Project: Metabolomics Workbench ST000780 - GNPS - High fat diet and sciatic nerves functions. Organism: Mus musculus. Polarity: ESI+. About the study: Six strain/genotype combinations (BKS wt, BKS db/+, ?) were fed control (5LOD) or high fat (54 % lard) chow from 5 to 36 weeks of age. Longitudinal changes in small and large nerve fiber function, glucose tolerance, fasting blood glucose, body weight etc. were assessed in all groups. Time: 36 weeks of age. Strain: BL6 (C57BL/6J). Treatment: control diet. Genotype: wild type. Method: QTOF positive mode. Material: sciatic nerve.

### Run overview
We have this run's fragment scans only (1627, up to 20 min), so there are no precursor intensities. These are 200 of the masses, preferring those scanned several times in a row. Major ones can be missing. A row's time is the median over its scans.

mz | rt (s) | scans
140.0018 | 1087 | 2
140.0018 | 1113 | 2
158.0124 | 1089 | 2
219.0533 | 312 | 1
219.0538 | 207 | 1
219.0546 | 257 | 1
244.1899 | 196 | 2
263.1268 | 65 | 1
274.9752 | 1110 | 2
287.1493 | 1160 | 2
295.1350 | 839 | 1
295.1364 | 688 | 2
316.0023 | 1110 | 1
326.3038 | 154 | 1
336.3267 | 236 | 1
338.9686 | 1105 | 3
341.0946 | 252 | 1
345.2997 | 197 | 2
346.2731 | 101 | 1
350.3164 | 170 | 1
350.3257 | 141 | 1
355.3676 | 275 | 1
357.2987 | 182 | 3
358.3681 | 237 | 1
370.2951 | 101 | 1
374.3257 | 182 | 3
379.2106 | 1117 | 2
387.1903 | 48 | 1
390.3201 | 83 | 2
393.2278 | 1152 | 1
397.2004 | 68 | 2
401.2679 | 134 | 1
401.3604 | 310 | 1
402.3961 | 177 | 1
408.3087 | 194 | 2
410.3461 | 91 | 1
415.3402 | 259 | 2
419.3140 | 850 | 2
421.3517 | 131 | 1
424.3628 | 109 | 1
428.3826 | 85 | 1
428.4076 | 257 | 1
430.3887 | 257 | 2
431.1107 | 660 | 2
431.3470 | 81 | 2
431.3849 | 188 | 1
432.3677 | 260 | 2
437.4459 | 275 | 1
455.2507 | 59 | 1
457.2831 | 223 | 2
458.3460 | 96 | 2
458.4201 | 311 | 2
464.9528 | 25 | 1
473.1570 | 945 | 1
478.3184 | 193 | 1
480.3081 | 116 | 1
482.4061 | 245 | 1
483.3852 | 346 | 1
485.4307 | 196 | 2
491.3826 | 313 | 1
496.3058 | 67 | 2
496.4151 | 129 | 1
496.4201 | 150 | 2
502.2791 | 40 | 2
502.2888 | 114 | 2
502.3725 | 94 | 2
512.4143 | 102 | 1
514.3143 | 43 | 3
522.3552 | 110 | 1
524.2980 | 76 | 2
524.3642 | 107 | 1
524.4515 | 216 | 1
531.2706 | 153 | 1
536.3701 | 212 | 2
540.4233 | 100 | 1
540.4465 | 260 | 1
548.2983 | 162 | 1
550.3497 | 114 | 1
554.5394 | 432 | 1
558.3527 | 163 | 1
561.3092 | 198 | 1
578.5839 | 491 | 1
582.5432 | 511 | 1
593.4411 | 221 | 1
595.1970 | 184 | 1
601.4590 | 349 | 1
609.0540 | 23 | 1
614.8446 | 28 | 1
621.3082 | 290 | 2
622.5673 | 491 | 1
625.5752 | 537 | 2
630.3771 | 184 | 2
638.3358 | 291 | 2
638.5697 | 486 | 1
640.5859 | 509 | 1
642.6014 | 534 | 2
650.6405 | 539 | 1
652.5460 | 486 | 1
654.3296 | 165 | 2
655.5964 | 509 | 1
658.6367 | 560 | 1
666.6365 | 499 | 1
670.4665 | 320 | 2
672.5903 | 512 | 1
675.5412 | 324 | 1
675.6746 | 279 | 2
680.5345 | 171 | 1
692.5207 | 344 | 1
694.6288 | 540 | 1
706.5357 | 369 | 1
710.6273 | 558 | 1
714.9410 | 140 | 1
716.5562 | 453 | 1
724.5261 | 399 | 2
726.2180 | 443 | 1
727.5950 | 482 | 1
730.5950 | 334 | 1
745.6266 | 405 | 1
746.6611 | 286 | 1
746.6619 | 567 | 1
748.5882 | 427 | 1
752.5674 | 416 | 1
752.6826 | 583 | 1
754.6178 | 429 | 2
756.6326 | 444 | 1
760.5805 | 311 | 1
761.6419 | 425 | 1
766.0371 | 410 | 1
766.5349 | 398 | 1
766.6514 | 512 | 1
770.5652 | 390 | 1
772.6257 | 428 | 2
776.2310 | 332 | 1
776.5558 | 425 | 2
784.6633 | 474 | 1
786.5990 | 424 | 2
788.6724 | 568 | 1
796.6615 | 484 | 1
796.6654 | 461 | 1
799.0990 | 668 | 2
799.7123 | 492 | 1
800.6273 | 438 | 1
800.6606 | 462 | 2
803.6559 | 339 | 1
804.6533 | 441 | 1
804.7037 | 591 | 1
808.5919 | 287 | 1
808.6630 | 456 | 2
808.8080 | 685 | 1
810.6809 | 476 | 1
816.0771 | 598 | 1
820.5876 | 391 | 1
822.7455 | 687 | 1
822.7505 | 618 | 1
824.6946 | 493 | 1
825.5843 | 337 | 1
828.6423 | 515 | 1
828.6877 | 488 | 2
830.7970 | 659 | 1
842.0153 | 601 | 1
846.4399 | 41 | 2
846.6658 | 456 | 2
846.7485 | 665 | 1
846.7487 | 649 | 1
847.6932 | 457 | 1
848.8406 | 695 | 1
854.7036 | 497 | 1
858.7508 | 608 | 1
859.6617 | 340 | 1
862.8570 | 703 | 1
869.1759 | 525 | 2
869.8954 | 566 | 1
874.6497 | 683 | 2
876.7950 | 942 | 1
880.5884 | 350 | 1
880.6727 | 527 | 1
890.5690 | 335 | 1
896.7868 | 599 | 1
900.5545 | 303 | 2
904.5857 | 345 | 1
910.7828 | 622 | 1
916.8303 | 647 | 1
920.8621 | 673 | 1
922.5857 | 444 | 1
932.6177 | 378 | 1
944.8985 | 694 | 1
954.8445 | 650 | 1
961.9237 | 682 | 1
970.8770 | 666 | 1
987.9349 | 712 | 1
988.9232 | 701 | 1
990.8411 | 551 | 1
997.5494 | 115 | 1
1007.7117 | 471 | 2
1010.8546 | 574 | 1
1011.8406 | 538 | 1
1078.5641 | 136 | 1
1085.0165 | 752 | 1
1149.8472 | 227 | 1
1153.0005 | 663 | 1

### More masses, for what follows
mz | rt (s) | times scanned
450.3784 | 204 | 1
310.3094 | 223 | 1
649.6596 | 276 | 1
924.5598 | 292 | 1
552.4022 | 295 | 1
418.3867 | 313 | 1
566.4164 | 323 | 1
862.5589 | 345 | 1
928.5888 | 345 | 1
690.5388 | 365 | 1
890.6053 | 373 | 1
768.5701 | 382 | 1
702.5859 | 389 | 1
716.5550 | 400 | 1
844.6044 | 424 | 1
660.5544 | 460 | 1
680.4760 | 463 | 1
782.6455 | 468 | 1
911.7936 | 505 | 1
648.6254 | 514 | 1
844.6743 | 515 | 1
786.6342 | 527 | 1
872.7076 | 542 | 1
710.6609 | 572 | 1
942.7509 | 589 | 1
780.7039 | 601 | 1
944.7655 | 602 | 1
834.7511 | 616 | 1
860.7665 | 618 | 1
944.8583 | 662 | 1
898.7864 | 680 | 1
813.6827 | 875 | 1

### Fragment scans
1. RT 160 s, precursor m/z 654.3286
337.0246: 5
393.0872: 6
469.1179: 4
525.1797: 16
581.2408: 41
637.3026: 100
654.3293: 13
Tentatively CC(C)(C)c1ccc(OP2(=O)OCC3(CO2)COP(=O)(Oc2ccc(C(C)(C)C)cc2C(C)(C)C)OC3)c(C(C)(C)C)c1 (C33H50O8P2, [M+NH4]+). (p = 0.63).
Chance of each structure for C33H50O8P2 [M+NH4]+: CC(C)(C)c1ccc(OP2(=O)OCC3(CO2)COP(=O)(Oc2ccc(C(C)(C)C)cc2C(C)(C)C)OC3)c(C(C)(C)C)c1: 63%; none of these: 37%
Assigned peaks: 393.0872 C15H23O8P2+; 525.1797 C25H35O8P2+; 581.2408 C29H43O8P2+; 637.3026 C33H51O8P2+; 654.3293 C33H54NO8P2+ precursor

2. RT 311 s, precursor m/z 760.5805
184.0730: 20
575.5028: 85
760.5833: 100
Likely the lipid PC 34:1 (C42H82NO8P, [M+H]+). (p = 0.82).
Assigned peaks: 184.0730 C5H15NO4P+; 575.5028 C37H67O4+; 760.5833 C42H83NO8P+ precursor

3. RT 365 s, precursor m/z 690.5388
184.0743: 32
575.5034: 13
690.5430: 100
ether phosphatidylcholine; PC O-30:1; C38H76NO7P; [M+H]+.
Assigned peaks: 184.0743 C5H15NO4P+; 575.5034 C37H67O4+; 690.5430 C38H77NO7P+ precursor

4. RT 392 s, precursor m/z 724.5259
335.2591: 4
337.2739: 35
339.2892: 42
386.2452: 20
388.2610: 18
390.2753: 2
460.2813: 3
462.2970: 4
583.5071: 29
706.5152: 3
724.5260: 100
Tentatively the lipid PE O-36:5 (C41H74NO7P, [M+H]+). (p = 0.64).
Assigned peaks: 335.2591 C21H35O3+; 337.2739 C21H37O3+; 339.2892 C21H39O3+; 386.2452 C20H37NO4P+; 388.2610 C20H39NO4P+; 460.2813 C23H43NO6P+; 462.2970 C23H45NO6P+; 583.5071 C39H67O3+; 706.5152 C41H73NO6P+; 724.5260 C41H75NO7P+ precursor

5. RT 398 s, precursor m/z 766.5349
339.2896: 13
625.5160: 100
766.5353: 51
Fragments are those of a phosphatidylethanolamine. Mass fits PE 38:5, C43H76NO8P, as [M+H]+.
Assigned peaks: 339.2896 C21H39O3+; 766.5353 C43H77NO8P+ precursor

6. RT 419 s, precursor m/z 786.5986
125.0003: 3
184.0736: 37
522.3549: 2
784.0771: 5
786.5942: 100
Fragments are those of a phosphatidylcholine. Mass fits PC 36:2, C44H84NO8P, as [M+H]+.
Assigned peaks: 125.0003 C2H6O4P+; 184.0736 C5H15NO4P+; 522.3549 C26H53NO7P+; 786.5942 C44H85NO8P+ precursor

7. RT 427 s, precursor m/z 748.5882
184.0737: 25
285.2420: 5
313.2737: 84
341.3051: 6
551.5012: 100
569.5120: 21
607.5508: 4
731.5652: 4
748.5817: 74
Level 3: MGDG 16:0_16:0 | C41H78O10 | [M+NH4]+.
Assigned peaks: 285.2420 C17H33O3+; 313.2737 C19H37O3+; 341.3051 C21H41O3+; 551.5012 C35H67O4+; 569.5120 C35H69O5+; 731.5652 C41H79O10+

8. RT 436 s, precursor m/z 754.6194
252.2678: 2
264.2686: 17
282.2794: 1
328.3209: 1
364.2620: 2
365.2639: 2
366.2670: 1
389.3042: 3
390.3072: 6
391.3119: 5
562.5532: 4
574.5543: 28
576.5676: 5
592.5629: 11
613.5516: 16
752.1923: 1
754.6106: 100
[M+H]+ of HexCer 18:1;O2/20:1, C44H83NO8 (rule-based lipid annotation).
Assigned peaks: 252.2678 C17H34N+; 264.2686 C18H34N+; 282.2794 C18H36NO+; 328.3209 C20H42NO2+; 389.3042 C25H41O3+; 391.3119 C24H41NO3+•; 562.5532 C37H72NO2+; 574.5543 C38H72NO2+; 576.5676 C42H72+•; 592.5629 C42H72O+•

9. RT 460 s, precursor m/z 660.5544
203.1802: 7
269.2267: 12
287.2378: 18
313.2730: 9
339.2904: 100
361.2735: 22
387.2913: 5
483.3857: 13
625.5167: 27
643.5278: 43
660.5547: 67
The fragments point to diacylglycerol: DG 18:1_20:4, C41H70O5, [M+NH4]+.
Assigned peaks: 203.1802 C15H23+; 269.2267 C20H29+; 287.2378 C20H31O+; 313.2730 C19H37O3+; 339.2904 C21H39O3+; 361.2735 C23H37O3+; 387.2913 C25H39O3+; 625.5167 C41H69O4+; 643.5278 C41H71O5+; 660.5547 C41H74NO5+ precursor

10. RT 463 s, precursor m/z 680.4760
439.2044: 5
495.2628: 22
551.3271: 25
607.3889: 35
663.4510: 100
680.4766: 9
[M+NH4]+ of C42H63O4P, probably Tris(2,4-di-tert-butylphenyl)phosphate, CC(C)(C)c1ccc(OP(=O)(Oc2ccc(C(C)(C)C)cc2C(C)(C)C)Oc2ccc(C(C)(C)C)cc2C(C)(C)C)c(C(C)(C)C)c1. (p = 0.73). Class: Organic phosphoric acids and derivatives.
Chance of each structure for C42H63O4P [M+NH4]+: Tris(2,4-di-tert-butylphenyl)phosphate, CC(C)(C)c1ccc(OP(=O)(Oc2ccc(C(C)(C)C)cc2C(C)(C)C)Oc2ccc(C(C)(C)C)cc2C(C)(C)C)c(C(C)(C)C)c1: 73%; tris(3,5-ditert-butylphenyl) phosphate, CC(C)(C)c1cc(OP(=O)(Oc2cc(C(C)(C)C)cc(C(C)(C)C)c2)Oc2cc(C(C)(C)C)cc(C(C)(C)C)c2)cc(C(C)(C)C)c1: 4%; none of these: 23%
Assigned peaks: 439.2044 C26H32O4P+; 551.3271 C34H48O4P+; 607.3889 C38H56O4P+; 663.4510 C42H64O4P+; 680.4766 C42H67NO4P+ precursor

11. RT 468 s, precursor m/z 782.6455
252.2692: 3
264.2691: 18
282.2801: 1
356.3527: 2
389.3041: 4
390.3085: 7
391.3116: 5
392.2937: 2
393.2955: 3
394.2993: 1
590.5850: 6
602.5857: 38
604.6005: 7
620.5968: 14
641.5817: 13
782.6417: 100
hexosylceramide; HexCer 18:1;O2/22:1; C46H87NO8; [M+H]+.
Assigned peaks: 252.2692 C17H34N+; 264.2691 C18H34N+; 356.3527 C22H46NO2+; 389.3041 C25H41O3+; 391.3116 C24H41NO3+•; 392.2937 C27H38NO+; 590.5850 C39H76NO2+; 602.5857 C40H76NO2+; 604.6005 C40H78NO2+; 620.5968 C40H78NO3+

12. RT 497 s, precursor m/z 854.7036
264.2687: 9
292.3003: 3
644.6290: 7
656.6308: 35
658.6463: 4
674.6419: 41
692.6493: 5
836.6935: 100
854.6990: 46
Tentatively the lipid HexCer 44:2;O3 (C50H95NO9, [M+H]+). (p = 0.51).
Assigned peaks: 264.2687 C18H34N+; 658.6463 C44H84NO2+; 674.6419 C44H84NO3+; 836.6935 C50H94NO8+

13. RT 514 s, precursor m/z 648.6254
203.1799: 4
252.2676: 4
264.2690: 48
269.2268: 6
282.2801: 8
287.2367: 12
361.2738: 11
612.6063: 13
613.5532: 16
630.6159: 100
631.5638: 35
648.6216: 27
[M+H]+ of Cer 18:1;O2/24:1, C42H81NO3 (rule-based lipid annotation).
Assigned peaks: 203.1799 C15H23+; 252.2676 C17H34N+; 264.2690 C18H34N+; 269.2268 C20H29+; 282.2801 C18H36NO+; 287.2367 C20H31O+; 612.6063 C42H78NO+; 630.6159 C42H80NO2+

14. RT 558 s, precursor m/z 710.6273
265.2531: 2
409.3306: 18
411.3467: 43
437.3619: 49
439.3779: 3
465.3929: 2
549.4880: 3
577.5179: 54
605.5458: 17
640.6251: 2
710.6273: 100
[M+NH4]+ of TG 40:1, C43H80O6 (rule-based lipid annotation).
Assigned peaks: 409.3306 C25H45O4+; 411.3467 C25H47O4+; 437.3619 C27H49O4+; 439.3779 C27H51O4+; 549.4880 C35H65O4+; 577.5179 C37H69O4+; 710.6273 C43H84NO6+ precursor

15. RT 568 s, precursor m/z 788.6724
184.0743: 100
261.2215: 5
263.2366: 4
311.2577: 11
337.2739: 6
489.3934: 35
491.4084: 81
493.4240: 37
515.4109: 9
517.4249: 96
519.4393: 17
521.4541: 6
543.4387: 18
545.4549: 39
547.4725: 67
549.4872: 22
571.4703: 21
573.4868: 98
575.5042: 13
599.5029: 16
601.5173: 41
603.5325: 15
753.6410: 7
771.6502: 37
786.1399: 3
Level 3: TG 46:4 | C49H86O6 | [M+NH4]+.
Assigned peaks: 261.2215 C18H29O+; 263.2366 C18H31O+; 311.2577 C19H35O3+; 337.2739 C21H37O3+; 489.3934 C31H53O4+; 491.4084 C31H55O4+; 493.4240 C31H57O4+; 515.4109 C33H55O4+; 517.4249 C33H57O4+; 519.4393 C33H59O4+; 521.4541 C33H61O4+; 543.4387 C35H59O4+; 545.4549 C35H61O4+; 547.4725 C35H63O4+; 549.4872 C35H65O4+; 571.4703 C37H63O4+; 573.4868 C37H65O4+; 575.5042 C37H67O4+; 599.5029 C39H67O4+; 601.5173 C39H69O4+; 603.5325 C39H71O4+; 753.6410 C49H85O5+; 771.6502 C49H87O6+

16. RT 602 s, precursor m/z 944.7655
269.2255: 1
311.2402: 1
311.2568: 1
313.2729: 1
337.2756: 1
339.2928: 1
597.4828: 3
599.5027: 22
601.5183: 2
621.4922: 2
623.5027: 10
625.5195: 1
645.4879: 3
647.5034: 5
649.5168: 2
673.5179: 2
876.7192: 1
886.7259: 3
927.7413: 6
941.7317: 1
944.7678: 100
Lipid: TG 58:10 (C61H98O6, [M+NH4]+).
Assigned peaks: 313.2729 C19H37O3+; 337.2756 C21H37O3+; 599.5027 C39H67O4+; 601.5183 C39H69O4+; 621.4922 C41H65O4+; 623.5027 C41H67O4+; 625.5195 C41H69O4+; 645.4879 C43H65O4+; 647.5034 C43H67O4+; 649.5168 C43H69O4+; 673.5179 C45H69O4+; 886.7259 C58H96NO5+; 927.7413 C61H99O6+; 944.7678 C61H102NO6+ precursor

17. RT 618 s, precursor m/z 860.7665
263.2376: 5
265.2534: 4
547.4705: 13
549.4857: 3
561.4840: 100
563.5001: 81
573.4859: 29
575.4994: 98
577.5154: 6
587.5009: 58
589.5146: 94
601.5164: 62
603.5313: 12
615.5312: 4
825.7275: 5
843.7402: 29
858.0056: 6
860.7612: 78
Lipid: TG 51:3 (C54H98O6, [M+NH4]+). Only the total of carbons and double bonds is known.
Assigned peaks: 263.2376 C18H31O+; 547.4705 C35H63O4+; 573.4859 C37H65O4+; 587.5009 C38H67O4+; 601.5164 C39H69O4+; 843.7402 C54H99O6+

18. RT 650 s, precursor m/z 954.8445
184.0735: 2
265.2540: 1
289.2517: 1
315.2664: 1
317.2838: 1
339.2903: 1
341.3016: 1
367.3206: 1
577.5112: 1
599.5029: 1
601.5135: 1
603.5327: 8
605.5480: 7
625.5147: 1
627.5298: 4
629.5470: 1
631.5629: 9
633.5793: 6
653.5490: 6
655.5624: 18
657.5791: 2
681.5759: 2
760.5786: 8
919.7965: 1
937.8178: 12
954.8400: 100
Level 3: TG 58:5 | C61H108O6 | [M+NH4]+.
Assigned peaks: 317.2838 C22H37O+; 339.2903 C21H39O3+; 367.3206 C23H43O3+; 599.5029 C39H67O4+; 603.5327 C39H71O4+; 605.5480 C39H73O4+; 629.5470 C41H73O4+; 631.5629 C41H75O4+; 633.5793 C41H77O4+; 653.5490 C43H73O4+; 655.5624 C43H75O4+; 657.5791 C43H77O4+; 937.8178 C61H109O6+; 954.8400 C61H112NO6+ precursor

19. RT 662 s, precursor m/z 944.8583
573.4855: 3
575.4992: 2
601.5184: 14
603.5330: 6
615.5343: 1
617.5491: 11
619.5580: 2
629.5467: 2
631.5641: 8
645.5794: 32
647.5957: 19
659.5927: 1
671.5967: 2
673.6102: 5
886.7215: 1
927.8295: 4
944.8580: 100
[M+NH4]+ of TG 57:3, C60H110O6 (rule-based lipid annotation).
Assigned peaks: 573.4855 C37H65O4+; 601.5184 C39H69O4+; 603.5330 C39H71O4+; 615.5343 C40H71O4+; 617.5491 C40H73O4+; 631.5641 C41H75O4+; 645.5794 C42H77O4+; 647.5957 C42H79O4+; 671.5967 C44H79O4+; 673.6102 C44H81O4+; 944.8580 C60H114NO6+ precursor

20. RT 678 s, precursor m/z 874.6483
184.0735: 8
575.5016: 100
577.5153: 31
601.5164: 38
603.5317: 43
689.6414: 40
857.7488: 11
PS 42:1, C48H92NO10P, [M+H]+; phosphatidylserine by its class-specific fragments.
Assigned peaks: 575.5016 C37H67O4+; 601.5164 C39H69O4+

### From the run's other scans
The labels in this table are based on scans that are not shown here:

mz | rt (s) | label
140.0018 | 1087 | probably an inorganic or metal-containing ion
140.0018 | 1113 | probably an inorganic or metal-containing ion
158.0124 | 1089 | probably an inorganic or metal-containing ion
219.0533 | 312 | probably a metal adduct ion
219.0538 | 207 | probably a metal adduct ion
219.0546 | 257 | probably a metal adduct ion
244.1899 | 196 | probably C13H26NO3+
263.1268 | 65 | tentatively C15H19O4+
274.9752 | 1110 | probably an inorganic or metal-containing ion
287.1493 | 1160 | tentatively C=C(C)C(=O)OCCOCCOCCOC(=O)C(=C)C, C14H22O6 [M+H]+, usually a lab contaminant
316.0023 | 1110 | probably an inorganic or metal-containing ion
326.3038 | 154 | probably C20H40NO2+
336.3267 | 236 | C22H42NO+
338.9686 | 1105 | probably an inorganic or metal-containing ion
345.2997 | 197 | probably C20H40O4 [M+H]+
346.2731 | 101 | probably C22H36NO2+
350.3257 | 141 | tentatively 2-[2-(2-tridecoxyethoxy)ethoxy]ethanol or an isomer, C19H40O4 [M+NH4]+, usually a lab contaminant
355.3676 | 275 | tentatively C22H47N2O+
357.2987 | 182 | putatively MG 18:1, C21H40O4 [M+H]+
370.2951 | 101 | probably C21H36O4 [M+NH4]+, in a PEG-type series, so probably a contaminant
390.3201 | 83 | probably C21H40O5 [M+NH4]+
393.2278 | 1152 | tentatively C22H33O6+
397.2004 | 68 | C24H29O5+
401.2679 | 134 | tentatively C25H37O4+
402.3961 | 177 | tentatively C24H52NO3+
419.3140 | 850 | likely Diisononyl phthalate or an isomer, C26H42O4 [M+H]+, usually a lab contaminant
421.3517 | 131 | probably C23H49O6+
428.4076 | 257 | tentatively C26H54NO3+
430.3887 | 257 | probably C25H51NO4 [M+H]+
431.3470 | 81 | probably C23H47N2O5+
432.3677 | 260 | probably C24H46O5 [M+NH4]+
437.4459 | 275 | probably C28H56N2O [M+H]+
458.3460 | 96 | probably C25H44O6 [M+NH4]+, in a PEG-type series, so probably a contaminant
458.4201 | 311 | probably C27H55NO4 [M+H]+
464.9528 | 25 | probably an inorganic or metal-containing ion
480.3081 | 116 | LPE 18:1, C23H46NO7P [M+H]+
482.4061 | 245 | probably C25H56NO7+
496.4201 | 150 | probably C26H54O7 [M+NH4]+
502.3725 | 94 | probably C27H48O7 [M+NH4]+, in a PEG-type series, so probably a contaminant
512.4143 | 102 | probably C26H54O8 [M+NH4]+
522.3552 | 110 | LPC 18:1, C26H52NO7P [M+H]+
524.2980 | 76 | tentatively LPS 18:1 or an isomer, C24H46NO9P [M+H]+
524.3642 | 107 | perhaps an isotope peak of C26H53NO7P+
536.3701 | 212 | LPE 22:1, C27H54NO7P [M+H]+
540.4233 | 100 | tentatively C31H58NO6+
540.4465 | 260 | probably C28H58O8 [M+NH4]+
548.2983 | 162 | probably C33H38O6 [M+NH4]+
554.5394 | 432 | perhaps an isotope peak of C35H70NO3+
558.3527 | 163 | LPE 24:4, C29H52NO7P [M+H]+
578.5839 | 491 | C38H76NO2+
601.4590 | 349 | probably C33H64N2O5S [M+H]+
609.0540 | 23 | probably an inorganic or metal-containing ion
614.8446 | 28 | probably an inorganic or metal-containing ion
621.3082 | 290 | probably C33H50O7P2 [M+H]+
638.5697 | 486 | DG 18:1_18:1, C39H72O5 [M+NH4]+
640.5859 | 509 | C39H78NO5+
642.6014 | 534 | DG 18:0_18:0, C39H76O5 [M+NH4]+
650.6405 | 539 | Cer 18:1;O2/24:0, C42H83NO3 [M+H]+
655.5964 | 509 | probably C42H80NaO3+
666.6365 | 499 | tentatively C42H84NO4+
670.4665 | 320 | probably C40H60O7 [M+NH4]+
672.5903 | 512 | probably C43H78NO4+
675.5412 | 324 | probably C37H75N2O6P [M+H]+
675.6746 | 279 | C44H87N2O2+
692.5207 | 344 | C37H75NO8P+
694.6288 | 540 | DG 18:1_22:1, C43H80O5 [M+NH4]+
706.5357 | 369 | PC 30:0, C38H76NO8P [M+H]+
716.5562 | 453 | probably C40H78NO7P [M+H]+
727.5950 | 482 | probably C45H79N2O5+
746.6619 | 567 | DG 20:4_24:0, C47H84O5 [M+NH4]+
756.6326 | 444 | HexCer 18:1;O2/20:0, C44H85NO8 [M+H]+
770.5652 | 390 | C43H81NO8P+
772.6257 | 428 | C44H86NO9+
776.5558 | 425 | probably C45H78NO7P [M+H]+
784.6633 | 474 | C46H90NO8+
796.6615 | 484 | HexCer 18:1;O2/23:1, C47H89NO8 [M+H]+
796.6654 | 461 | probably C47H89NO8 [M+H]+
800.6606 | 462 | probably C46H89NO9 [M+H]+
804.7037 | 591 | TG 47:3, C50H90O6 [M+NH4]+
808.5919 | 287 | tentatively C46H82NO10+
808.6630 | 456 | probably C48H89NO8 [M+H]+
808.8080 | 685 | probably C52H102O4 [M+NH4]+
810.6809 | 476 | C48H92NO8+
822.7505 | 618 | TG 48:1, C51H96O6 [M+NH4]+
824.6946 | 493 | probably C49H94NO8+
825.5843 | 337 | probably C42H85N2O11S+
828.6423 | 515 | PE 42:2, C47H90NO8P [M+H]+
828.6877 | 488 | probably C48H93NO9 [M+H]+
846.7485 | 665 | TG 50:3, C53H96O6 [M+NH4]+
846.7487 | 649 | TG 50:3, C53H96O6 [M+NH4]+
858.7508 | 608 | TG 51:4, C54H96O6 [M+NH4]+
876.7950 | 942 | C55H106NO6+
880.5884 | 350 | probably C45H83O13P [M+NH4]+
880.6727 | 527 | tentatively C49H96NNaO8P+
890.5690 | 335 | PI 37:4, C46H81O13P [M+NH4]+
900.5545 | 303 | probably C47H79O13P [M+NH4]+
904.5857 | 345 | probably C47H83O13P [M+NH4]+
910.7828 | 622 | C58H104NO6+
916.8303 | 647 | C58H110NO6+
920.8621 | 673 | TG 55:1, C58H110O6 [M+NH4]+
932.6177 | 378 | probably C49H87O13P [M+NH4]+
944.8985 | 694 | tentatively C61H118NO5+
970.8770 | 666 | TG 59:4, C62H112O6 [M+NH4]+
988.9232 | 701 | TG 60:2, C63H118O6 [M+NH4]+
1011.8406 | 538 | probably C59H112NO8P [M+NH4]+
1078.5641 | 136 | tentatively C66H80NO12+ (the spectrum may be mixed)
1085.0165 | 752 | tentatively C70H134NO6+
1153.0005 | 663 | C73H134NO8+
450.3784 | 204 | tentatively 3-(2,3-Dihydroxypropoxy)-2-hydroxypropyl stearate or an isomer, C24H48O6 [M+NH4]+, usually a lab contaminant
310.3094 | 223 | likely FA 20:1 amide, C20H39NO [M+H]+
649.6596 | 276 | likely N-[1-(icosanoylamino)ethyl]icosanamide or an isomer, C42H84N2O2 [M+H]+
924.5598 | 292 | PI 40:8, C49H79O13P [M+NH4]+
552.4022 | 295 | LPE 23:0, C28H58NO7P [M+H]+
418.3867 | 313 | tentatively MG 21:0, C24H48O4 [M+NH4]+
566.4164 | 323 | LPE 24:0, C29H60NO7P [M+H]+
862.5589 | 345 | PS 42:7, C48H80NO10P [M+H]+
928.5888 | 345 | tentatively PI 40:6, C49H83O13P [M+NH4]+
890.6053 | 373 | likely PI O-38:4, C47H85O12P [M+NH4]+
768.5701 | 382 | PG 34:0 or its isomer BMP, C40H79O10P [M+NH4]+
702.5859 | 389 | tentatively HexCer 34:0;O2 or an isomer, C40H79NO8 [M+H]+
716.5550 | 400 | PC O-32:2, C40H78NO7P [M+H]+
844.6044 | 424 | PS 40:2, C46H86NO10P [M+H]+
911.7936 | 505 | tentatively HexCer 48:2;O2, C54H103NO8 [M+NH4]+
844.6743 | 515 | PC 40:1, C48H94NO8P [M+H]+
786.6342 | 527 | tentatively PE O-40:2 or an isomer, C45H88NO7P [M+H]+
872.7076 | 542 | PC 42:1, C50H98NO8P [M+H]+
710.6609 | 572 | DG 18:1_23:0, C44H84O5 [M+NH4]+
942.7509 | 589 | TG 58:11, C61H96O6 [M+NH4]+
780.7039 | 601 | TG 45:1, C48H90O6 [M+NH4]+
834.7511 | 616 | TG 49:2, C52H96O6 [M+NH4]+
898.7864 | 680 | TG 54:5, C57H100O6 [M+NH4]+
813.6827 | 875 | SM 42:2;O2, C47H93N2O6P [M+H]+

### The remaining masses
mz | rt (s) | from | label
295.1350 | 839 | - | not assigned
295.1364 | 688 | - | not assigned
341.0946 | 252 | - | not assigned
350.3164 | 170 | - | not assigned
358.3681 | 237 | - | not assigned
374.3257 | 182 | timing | probably [M+NH4]+ of the molecule that gives 357.2987 (putatively MG 18:1)
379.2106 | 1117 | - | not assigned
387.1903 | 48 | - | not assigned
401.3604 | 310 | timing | probably [M+H]+ of the molecule that gives 418.3867 (tentatively MG 21:0)
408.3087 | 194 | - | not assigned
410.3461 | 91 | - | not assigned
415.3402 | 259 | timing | probably [M+H]+ of the molecule that gives 432.3677 (C24H46O5)
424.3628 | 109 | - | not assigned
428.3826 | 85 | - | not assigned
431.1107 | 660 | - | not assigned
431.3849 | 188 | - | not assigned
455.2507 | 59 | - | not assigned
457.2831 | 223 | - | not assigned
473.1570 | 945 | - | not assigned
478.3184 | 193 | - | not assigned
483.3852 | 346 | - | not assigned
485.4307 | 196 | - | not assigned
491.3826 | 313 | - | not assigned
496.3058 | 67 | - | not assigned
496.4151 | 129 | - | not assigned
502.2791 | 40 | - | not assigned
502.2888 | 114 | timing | probably [M+Na]+ of the molecule that gives 480.3081 (LPE 18:1)
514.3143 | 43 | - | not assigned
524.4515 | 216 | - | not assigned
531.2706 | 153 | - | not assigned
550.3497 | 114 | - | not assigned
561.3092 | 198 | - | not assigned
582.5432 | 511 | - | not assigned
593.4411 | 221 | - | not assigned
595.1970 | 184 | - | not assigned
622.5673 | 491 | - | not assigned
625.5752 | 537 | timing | probably [M+H]+ of the molecule that gives 642.6014 (DG 18:0_18:0)
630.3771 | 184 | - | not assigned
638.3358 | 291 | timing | probably [M+NH4]+ of the molecule that gives 621.3082 (C33H50O7P2)
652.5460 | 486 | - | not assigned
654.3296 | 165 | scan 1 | tentatively CC(C)(C)c1ccc(OP2(=O)OCC3(CO2)COP(=O)(Oc2ccc(C(C)(C)C)cc2C(C)(C)C)OC3)c(C(C)(C)C)c1, C33H50O8P2 [M+NH4]+, usually a lab contaminant
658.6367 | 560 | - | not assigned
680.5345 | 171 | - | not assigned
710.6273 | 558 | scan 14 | TG 40:1, C43H80O6 [M+NH4]+
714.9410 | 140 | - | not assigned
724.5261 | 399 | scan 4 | tentatively PE O-36:5, C41H74NO7P [M+H]+
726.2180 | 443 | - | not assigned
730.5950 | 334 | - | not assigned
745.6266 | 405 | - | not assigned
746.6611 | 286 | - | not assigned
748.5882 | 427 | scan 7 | MGDG 16:0_16:0, C41H78O10 [M+NH4]+
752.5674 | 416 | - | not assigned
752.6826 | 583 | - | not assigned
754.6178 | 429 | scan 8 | HexCer 18:1;O2/20:1, C44H83NO8 [M+H]+
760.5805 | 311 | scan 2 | likely PC 34:1, C42H82NO8P [M+H]+
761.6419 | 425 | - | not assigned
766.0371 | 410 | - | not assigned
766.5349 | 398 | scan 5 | PE 38:5, C43H76NO8P [M+H]+
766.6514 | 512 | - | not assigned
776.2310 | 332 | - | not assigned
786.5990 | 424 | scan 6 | PC 36:2, C44H84NO8P [M+H]+
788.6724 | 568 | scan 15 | TG 46:4, C49H86O6 [M+NH4]+
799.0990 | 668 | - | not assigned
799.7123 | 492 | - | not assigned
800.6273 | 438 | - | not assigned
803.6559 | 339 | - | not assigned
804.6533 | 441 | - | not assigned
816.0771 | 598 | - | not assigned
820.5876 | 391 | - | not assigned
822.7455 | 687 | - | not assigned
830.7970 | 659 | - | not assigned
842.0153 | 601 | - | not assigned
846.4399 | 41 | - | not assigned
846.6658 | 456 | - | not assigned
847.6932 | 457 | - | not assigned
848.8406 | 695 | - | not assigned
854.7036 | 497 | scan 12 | tentatively HexCer 44:2;O3, C50H95NO9 [M+H]+
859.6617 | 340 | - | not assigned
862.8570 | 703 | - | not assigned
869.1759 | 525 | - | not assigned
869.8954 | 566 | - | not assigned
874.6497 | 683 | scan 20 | PS 42:1, C48H92NO10P [M+H]+
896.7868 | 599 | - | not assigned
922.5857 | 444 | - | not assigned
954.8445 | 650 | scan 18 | TG 58:5, C61H108O6 [M+NH4]+
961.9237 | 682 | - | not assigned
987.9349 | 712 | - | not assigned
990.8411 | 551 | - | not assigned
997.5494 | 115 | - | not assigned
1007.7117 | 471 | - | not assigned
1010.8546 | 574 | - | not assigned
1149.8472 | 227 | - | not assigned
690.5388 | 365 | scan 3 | PC O-30:1, C38H76NO7P [M+H]+
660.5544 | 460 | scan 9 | DG 18:1_20:4, C41H70O5 [M+NH4]+
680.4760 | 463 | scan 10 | likely Tris(2,4-di-tert-butylphenyl)phosphate, C42H63O4P [M+NH4]+, usually a lab contaminant
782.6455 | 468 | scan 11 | HexCer 18:1;O2/22:1, C46H87NO8 [M+H]+
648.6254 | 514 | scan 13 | Cer 18:1;O2/24:1, C42H81NO3 [M+H]+
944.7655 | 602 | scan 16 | TG 58:10, C61H98O6 [M+NH4]+
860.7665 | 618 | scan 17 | TG 51:3, C54H98O6 [M+NH4]+
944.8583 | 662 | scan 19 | TG 57:3, C60H110O6 [M+NH4]+

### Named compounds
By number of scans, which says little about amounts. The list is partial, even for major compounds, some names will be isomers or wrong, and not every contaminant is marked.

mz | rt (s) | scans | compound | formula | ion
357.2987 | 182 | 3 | putatively MG 18:1 | C21H40O4 | [M+H]+
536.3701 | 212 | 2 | LPE 22:1 | C27H54NO7P | [M+H]+
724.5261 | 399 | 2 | tentatively PE O-36:5 | C41H74NO7P | [M+H]+
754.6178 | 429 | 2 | HexCer 18:1;O2/20:1 | C44H83NO8 | [M+H]+
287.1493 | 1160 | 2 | tentatively C=C(C)C(=O)OCCOCCOCCOC(=O)C(=C)C, usually a lab contaminant | C14H22O6 | [M+H]+
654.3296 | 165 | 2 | tentatively CC(C)(C)c1ccc(OP2(=O)OCC3(CO2)COP(=O)(Oc2ccc(C(C)(C)C)cc2C(C)(C)C)OC3)c(C(C)(C)C)c1, usually a lab contaminant | C33H50O8P2 | [M+NH4]+
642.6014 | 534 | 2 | DG 18:0_18:0 | C39H76O5 | [M+NH4]+
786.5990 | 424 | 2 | PC 36:2 | C44H84NO8P | [M+H]+
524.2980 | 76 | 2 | tentatively LPS 18:1 or an isomer | C24H46NO9P | [M+H]+
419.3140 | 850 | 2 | likely Diisononyl phthalate or an isomer, usually a lab contaminant | C26H42O4 | [M+H]+
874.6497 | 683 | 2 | PS 42:1 | C48H92NO10P | [M+H]+
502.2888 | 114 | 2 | LPE 18:1 | C23H46NO7P | probably [M+Na]+
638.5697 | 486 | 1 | DG 18:1_18:1 | C39H72O5 | [M+NH4]+
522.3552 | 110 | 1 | LPC 18:1 | C26H52NO7P | [M+H]+
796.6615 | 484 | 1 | HexCer 18:1;O2/23:1 | C47H89NO8 | [M+H]+
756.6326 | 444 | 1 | HexCer 18:1;O2/20:0 | C44H85NO8 | [M+H]+
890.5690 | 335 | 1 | PI 37:4 | C46H81O13P | [M+NH4]+
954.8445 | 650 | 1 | TG 58:5 | C61H108O6 | [M+NH4]+
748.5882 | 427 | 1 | MGDG 16:0_16:0 | C41H78O10 | [M+NH4]+
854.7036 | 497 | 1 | tentatively HexCer 44:2;O3 | C50H95NO9 | [M+H]+
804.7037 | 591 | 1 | TG 47:3 | C50H90O6 | [M+NH4]+
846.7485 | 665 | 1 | TG 50:3 | C53H96O6 | [M+NH4]+
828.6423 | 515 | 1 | PE 42:2 | C47H90NO8P | [M+H]+
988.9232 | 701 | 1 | TG 60:2 | C63H118O6 | [M+NH4]+
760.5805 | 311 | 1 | likely PC 34:1 | C42H82NO8P | [M+H]+
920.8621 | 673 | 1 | TG 55:1 | C58H110O6 | [M+NH4]+
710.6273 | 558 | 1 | TG 40:1 | C43H80O6 | [M+NH4]+
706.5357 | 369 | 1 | PC 30:0 | C38H76NO8P | [M+H]+
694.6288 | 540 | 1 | DG 18:1_22:1 | C43H80O5 | [M+NH4]+
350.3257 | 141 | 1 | tentatively 2-[2-(2-tridecoxyethoxy)ethoxy]ethanol or an isomer, usually a lab contaminant | C19H40O4 | [M+NH4]+
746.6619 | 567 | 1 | DG 20:4_24:0 | C47H84O5 | [M+NH4]+
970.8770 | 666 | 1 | TG 59:4 | C62H112O6 | [M+NH4]+
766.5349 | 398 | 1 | PE 38:5 | C43H76NO8P | [M+H]+
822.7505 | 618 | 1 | TG 48:1 | C51H96O6 | [M+NH4]+
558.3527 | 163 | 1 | LPE 24:4 | C29H52NO7P | [M+H]+
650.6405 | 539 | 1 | Cer 18:1;O2/24:0 | C42H83NO3 | [M+H]+
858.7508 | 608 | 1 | TG 51:4 | C54H96O6 | [M+NH4]+
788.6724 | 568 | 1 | TG 46:4 | C49H86O6 | [M+NH4]+
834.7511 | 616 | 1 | TG 49:2 | C52H96O6 | [M+NH4]+
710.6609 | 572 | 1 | DG 18:1_23:0 | C44H84O5 | [M+NH4]+
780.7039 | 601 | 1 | TG 45:1 | C48H90O6 | [M+NH4]+
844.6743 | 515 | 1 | PC 40:1 | C48H94NO8P | [M+H]+
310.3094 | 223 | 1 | likely FA 20:1 amide | C20H39NO | [M+H]+
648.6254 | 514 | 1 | Cer 18:1;O2/24:1 | C42H81NO3 | [M+H]+
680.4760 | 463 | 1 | likely Tris(2,4-di-tert-butylphenyl)phosphate, usually a lab contaminant | C42H63O4P | [M+NH4]+
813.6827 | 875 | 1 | SM 42:2;O2 | C47H93N2O6P | [M+H]+
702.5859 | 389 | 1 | tentatively HexCer 34:0;O2 or an isomer | C40H79NO8 | [M+H]+
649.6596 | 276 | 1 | likely N-[1-(icosanoylamino)ethyl]icosanamide or an isomer | C42H84N2O2 | [M+H]+
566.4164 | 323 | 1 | LPE 24:0 | C29H60NO7P | [M+H]+
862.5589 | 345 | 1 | PS 42:7 | C48H80NO10P | [M+H]+
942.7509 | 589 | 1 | TG 58:11 | C61H96O6 | [M+NH4]+
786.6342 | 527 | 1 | tentatively PE O-40:2 or an isomer | C45H88NO7P | [M+H]+
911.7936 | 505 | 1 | tentatively HexCer 48:2;O2 | C54H103NO8 | [M+NH4]+
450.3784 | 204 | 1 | tentatively 3-(2,3-Dihydroxypropoxy)-2-hydroxypropyl stearate or an isomer, usually a lab contaminant | C24H48O6 | [M+NH4]+
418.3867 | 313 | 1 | tentatively MG 21:0 | C24H48O4 | [M+NH4]+
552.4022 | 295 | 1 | LPE 23:0 | C28H58NO7P | [M+H]+
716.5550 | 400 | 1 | PC O-32:2 | C40H78NO7P | [M+H]+
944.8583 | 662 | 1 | TG 57:3 | C60H110O6 | [M+NH4]+
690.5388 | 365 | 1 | PC O-30:1 | C38H76NO7P | [M+H]+
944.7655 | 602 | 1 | TG 58:10 | C61H98O6 | [M+NH4]+
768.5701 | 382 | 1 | PG 34:0 or its isomer BMP | C40H79O10P | [M+NH4]+
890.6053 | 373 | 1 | likely PI O-38:4 | C47H85O12P | [M+NH4]+
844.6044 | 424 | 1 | PS 40:2 | C46H86NO10P | [M+H]+
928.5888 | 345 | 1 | tentatively PI 40:6 | C49H83O13P | [M+NH4]+
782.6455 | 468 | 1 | HexCer 18:1;O2/22:1 | C46H87NO8 | [M+H]+
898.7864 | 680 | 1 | TG 54:5 | C57H100O6 | [M+NH4]+
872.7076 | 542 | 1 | PC 42:1 | C50H98NO8P | [M+H]+
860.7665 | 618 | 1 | TG 51:3 | C54H98O6 | [M+NH4]+
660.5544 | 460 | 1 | DG 18:1_20:4 | C41H70O5 | [M+NH4]+
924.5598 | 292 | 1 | PI 40:8 | C49H79O13P | [M+NH4]+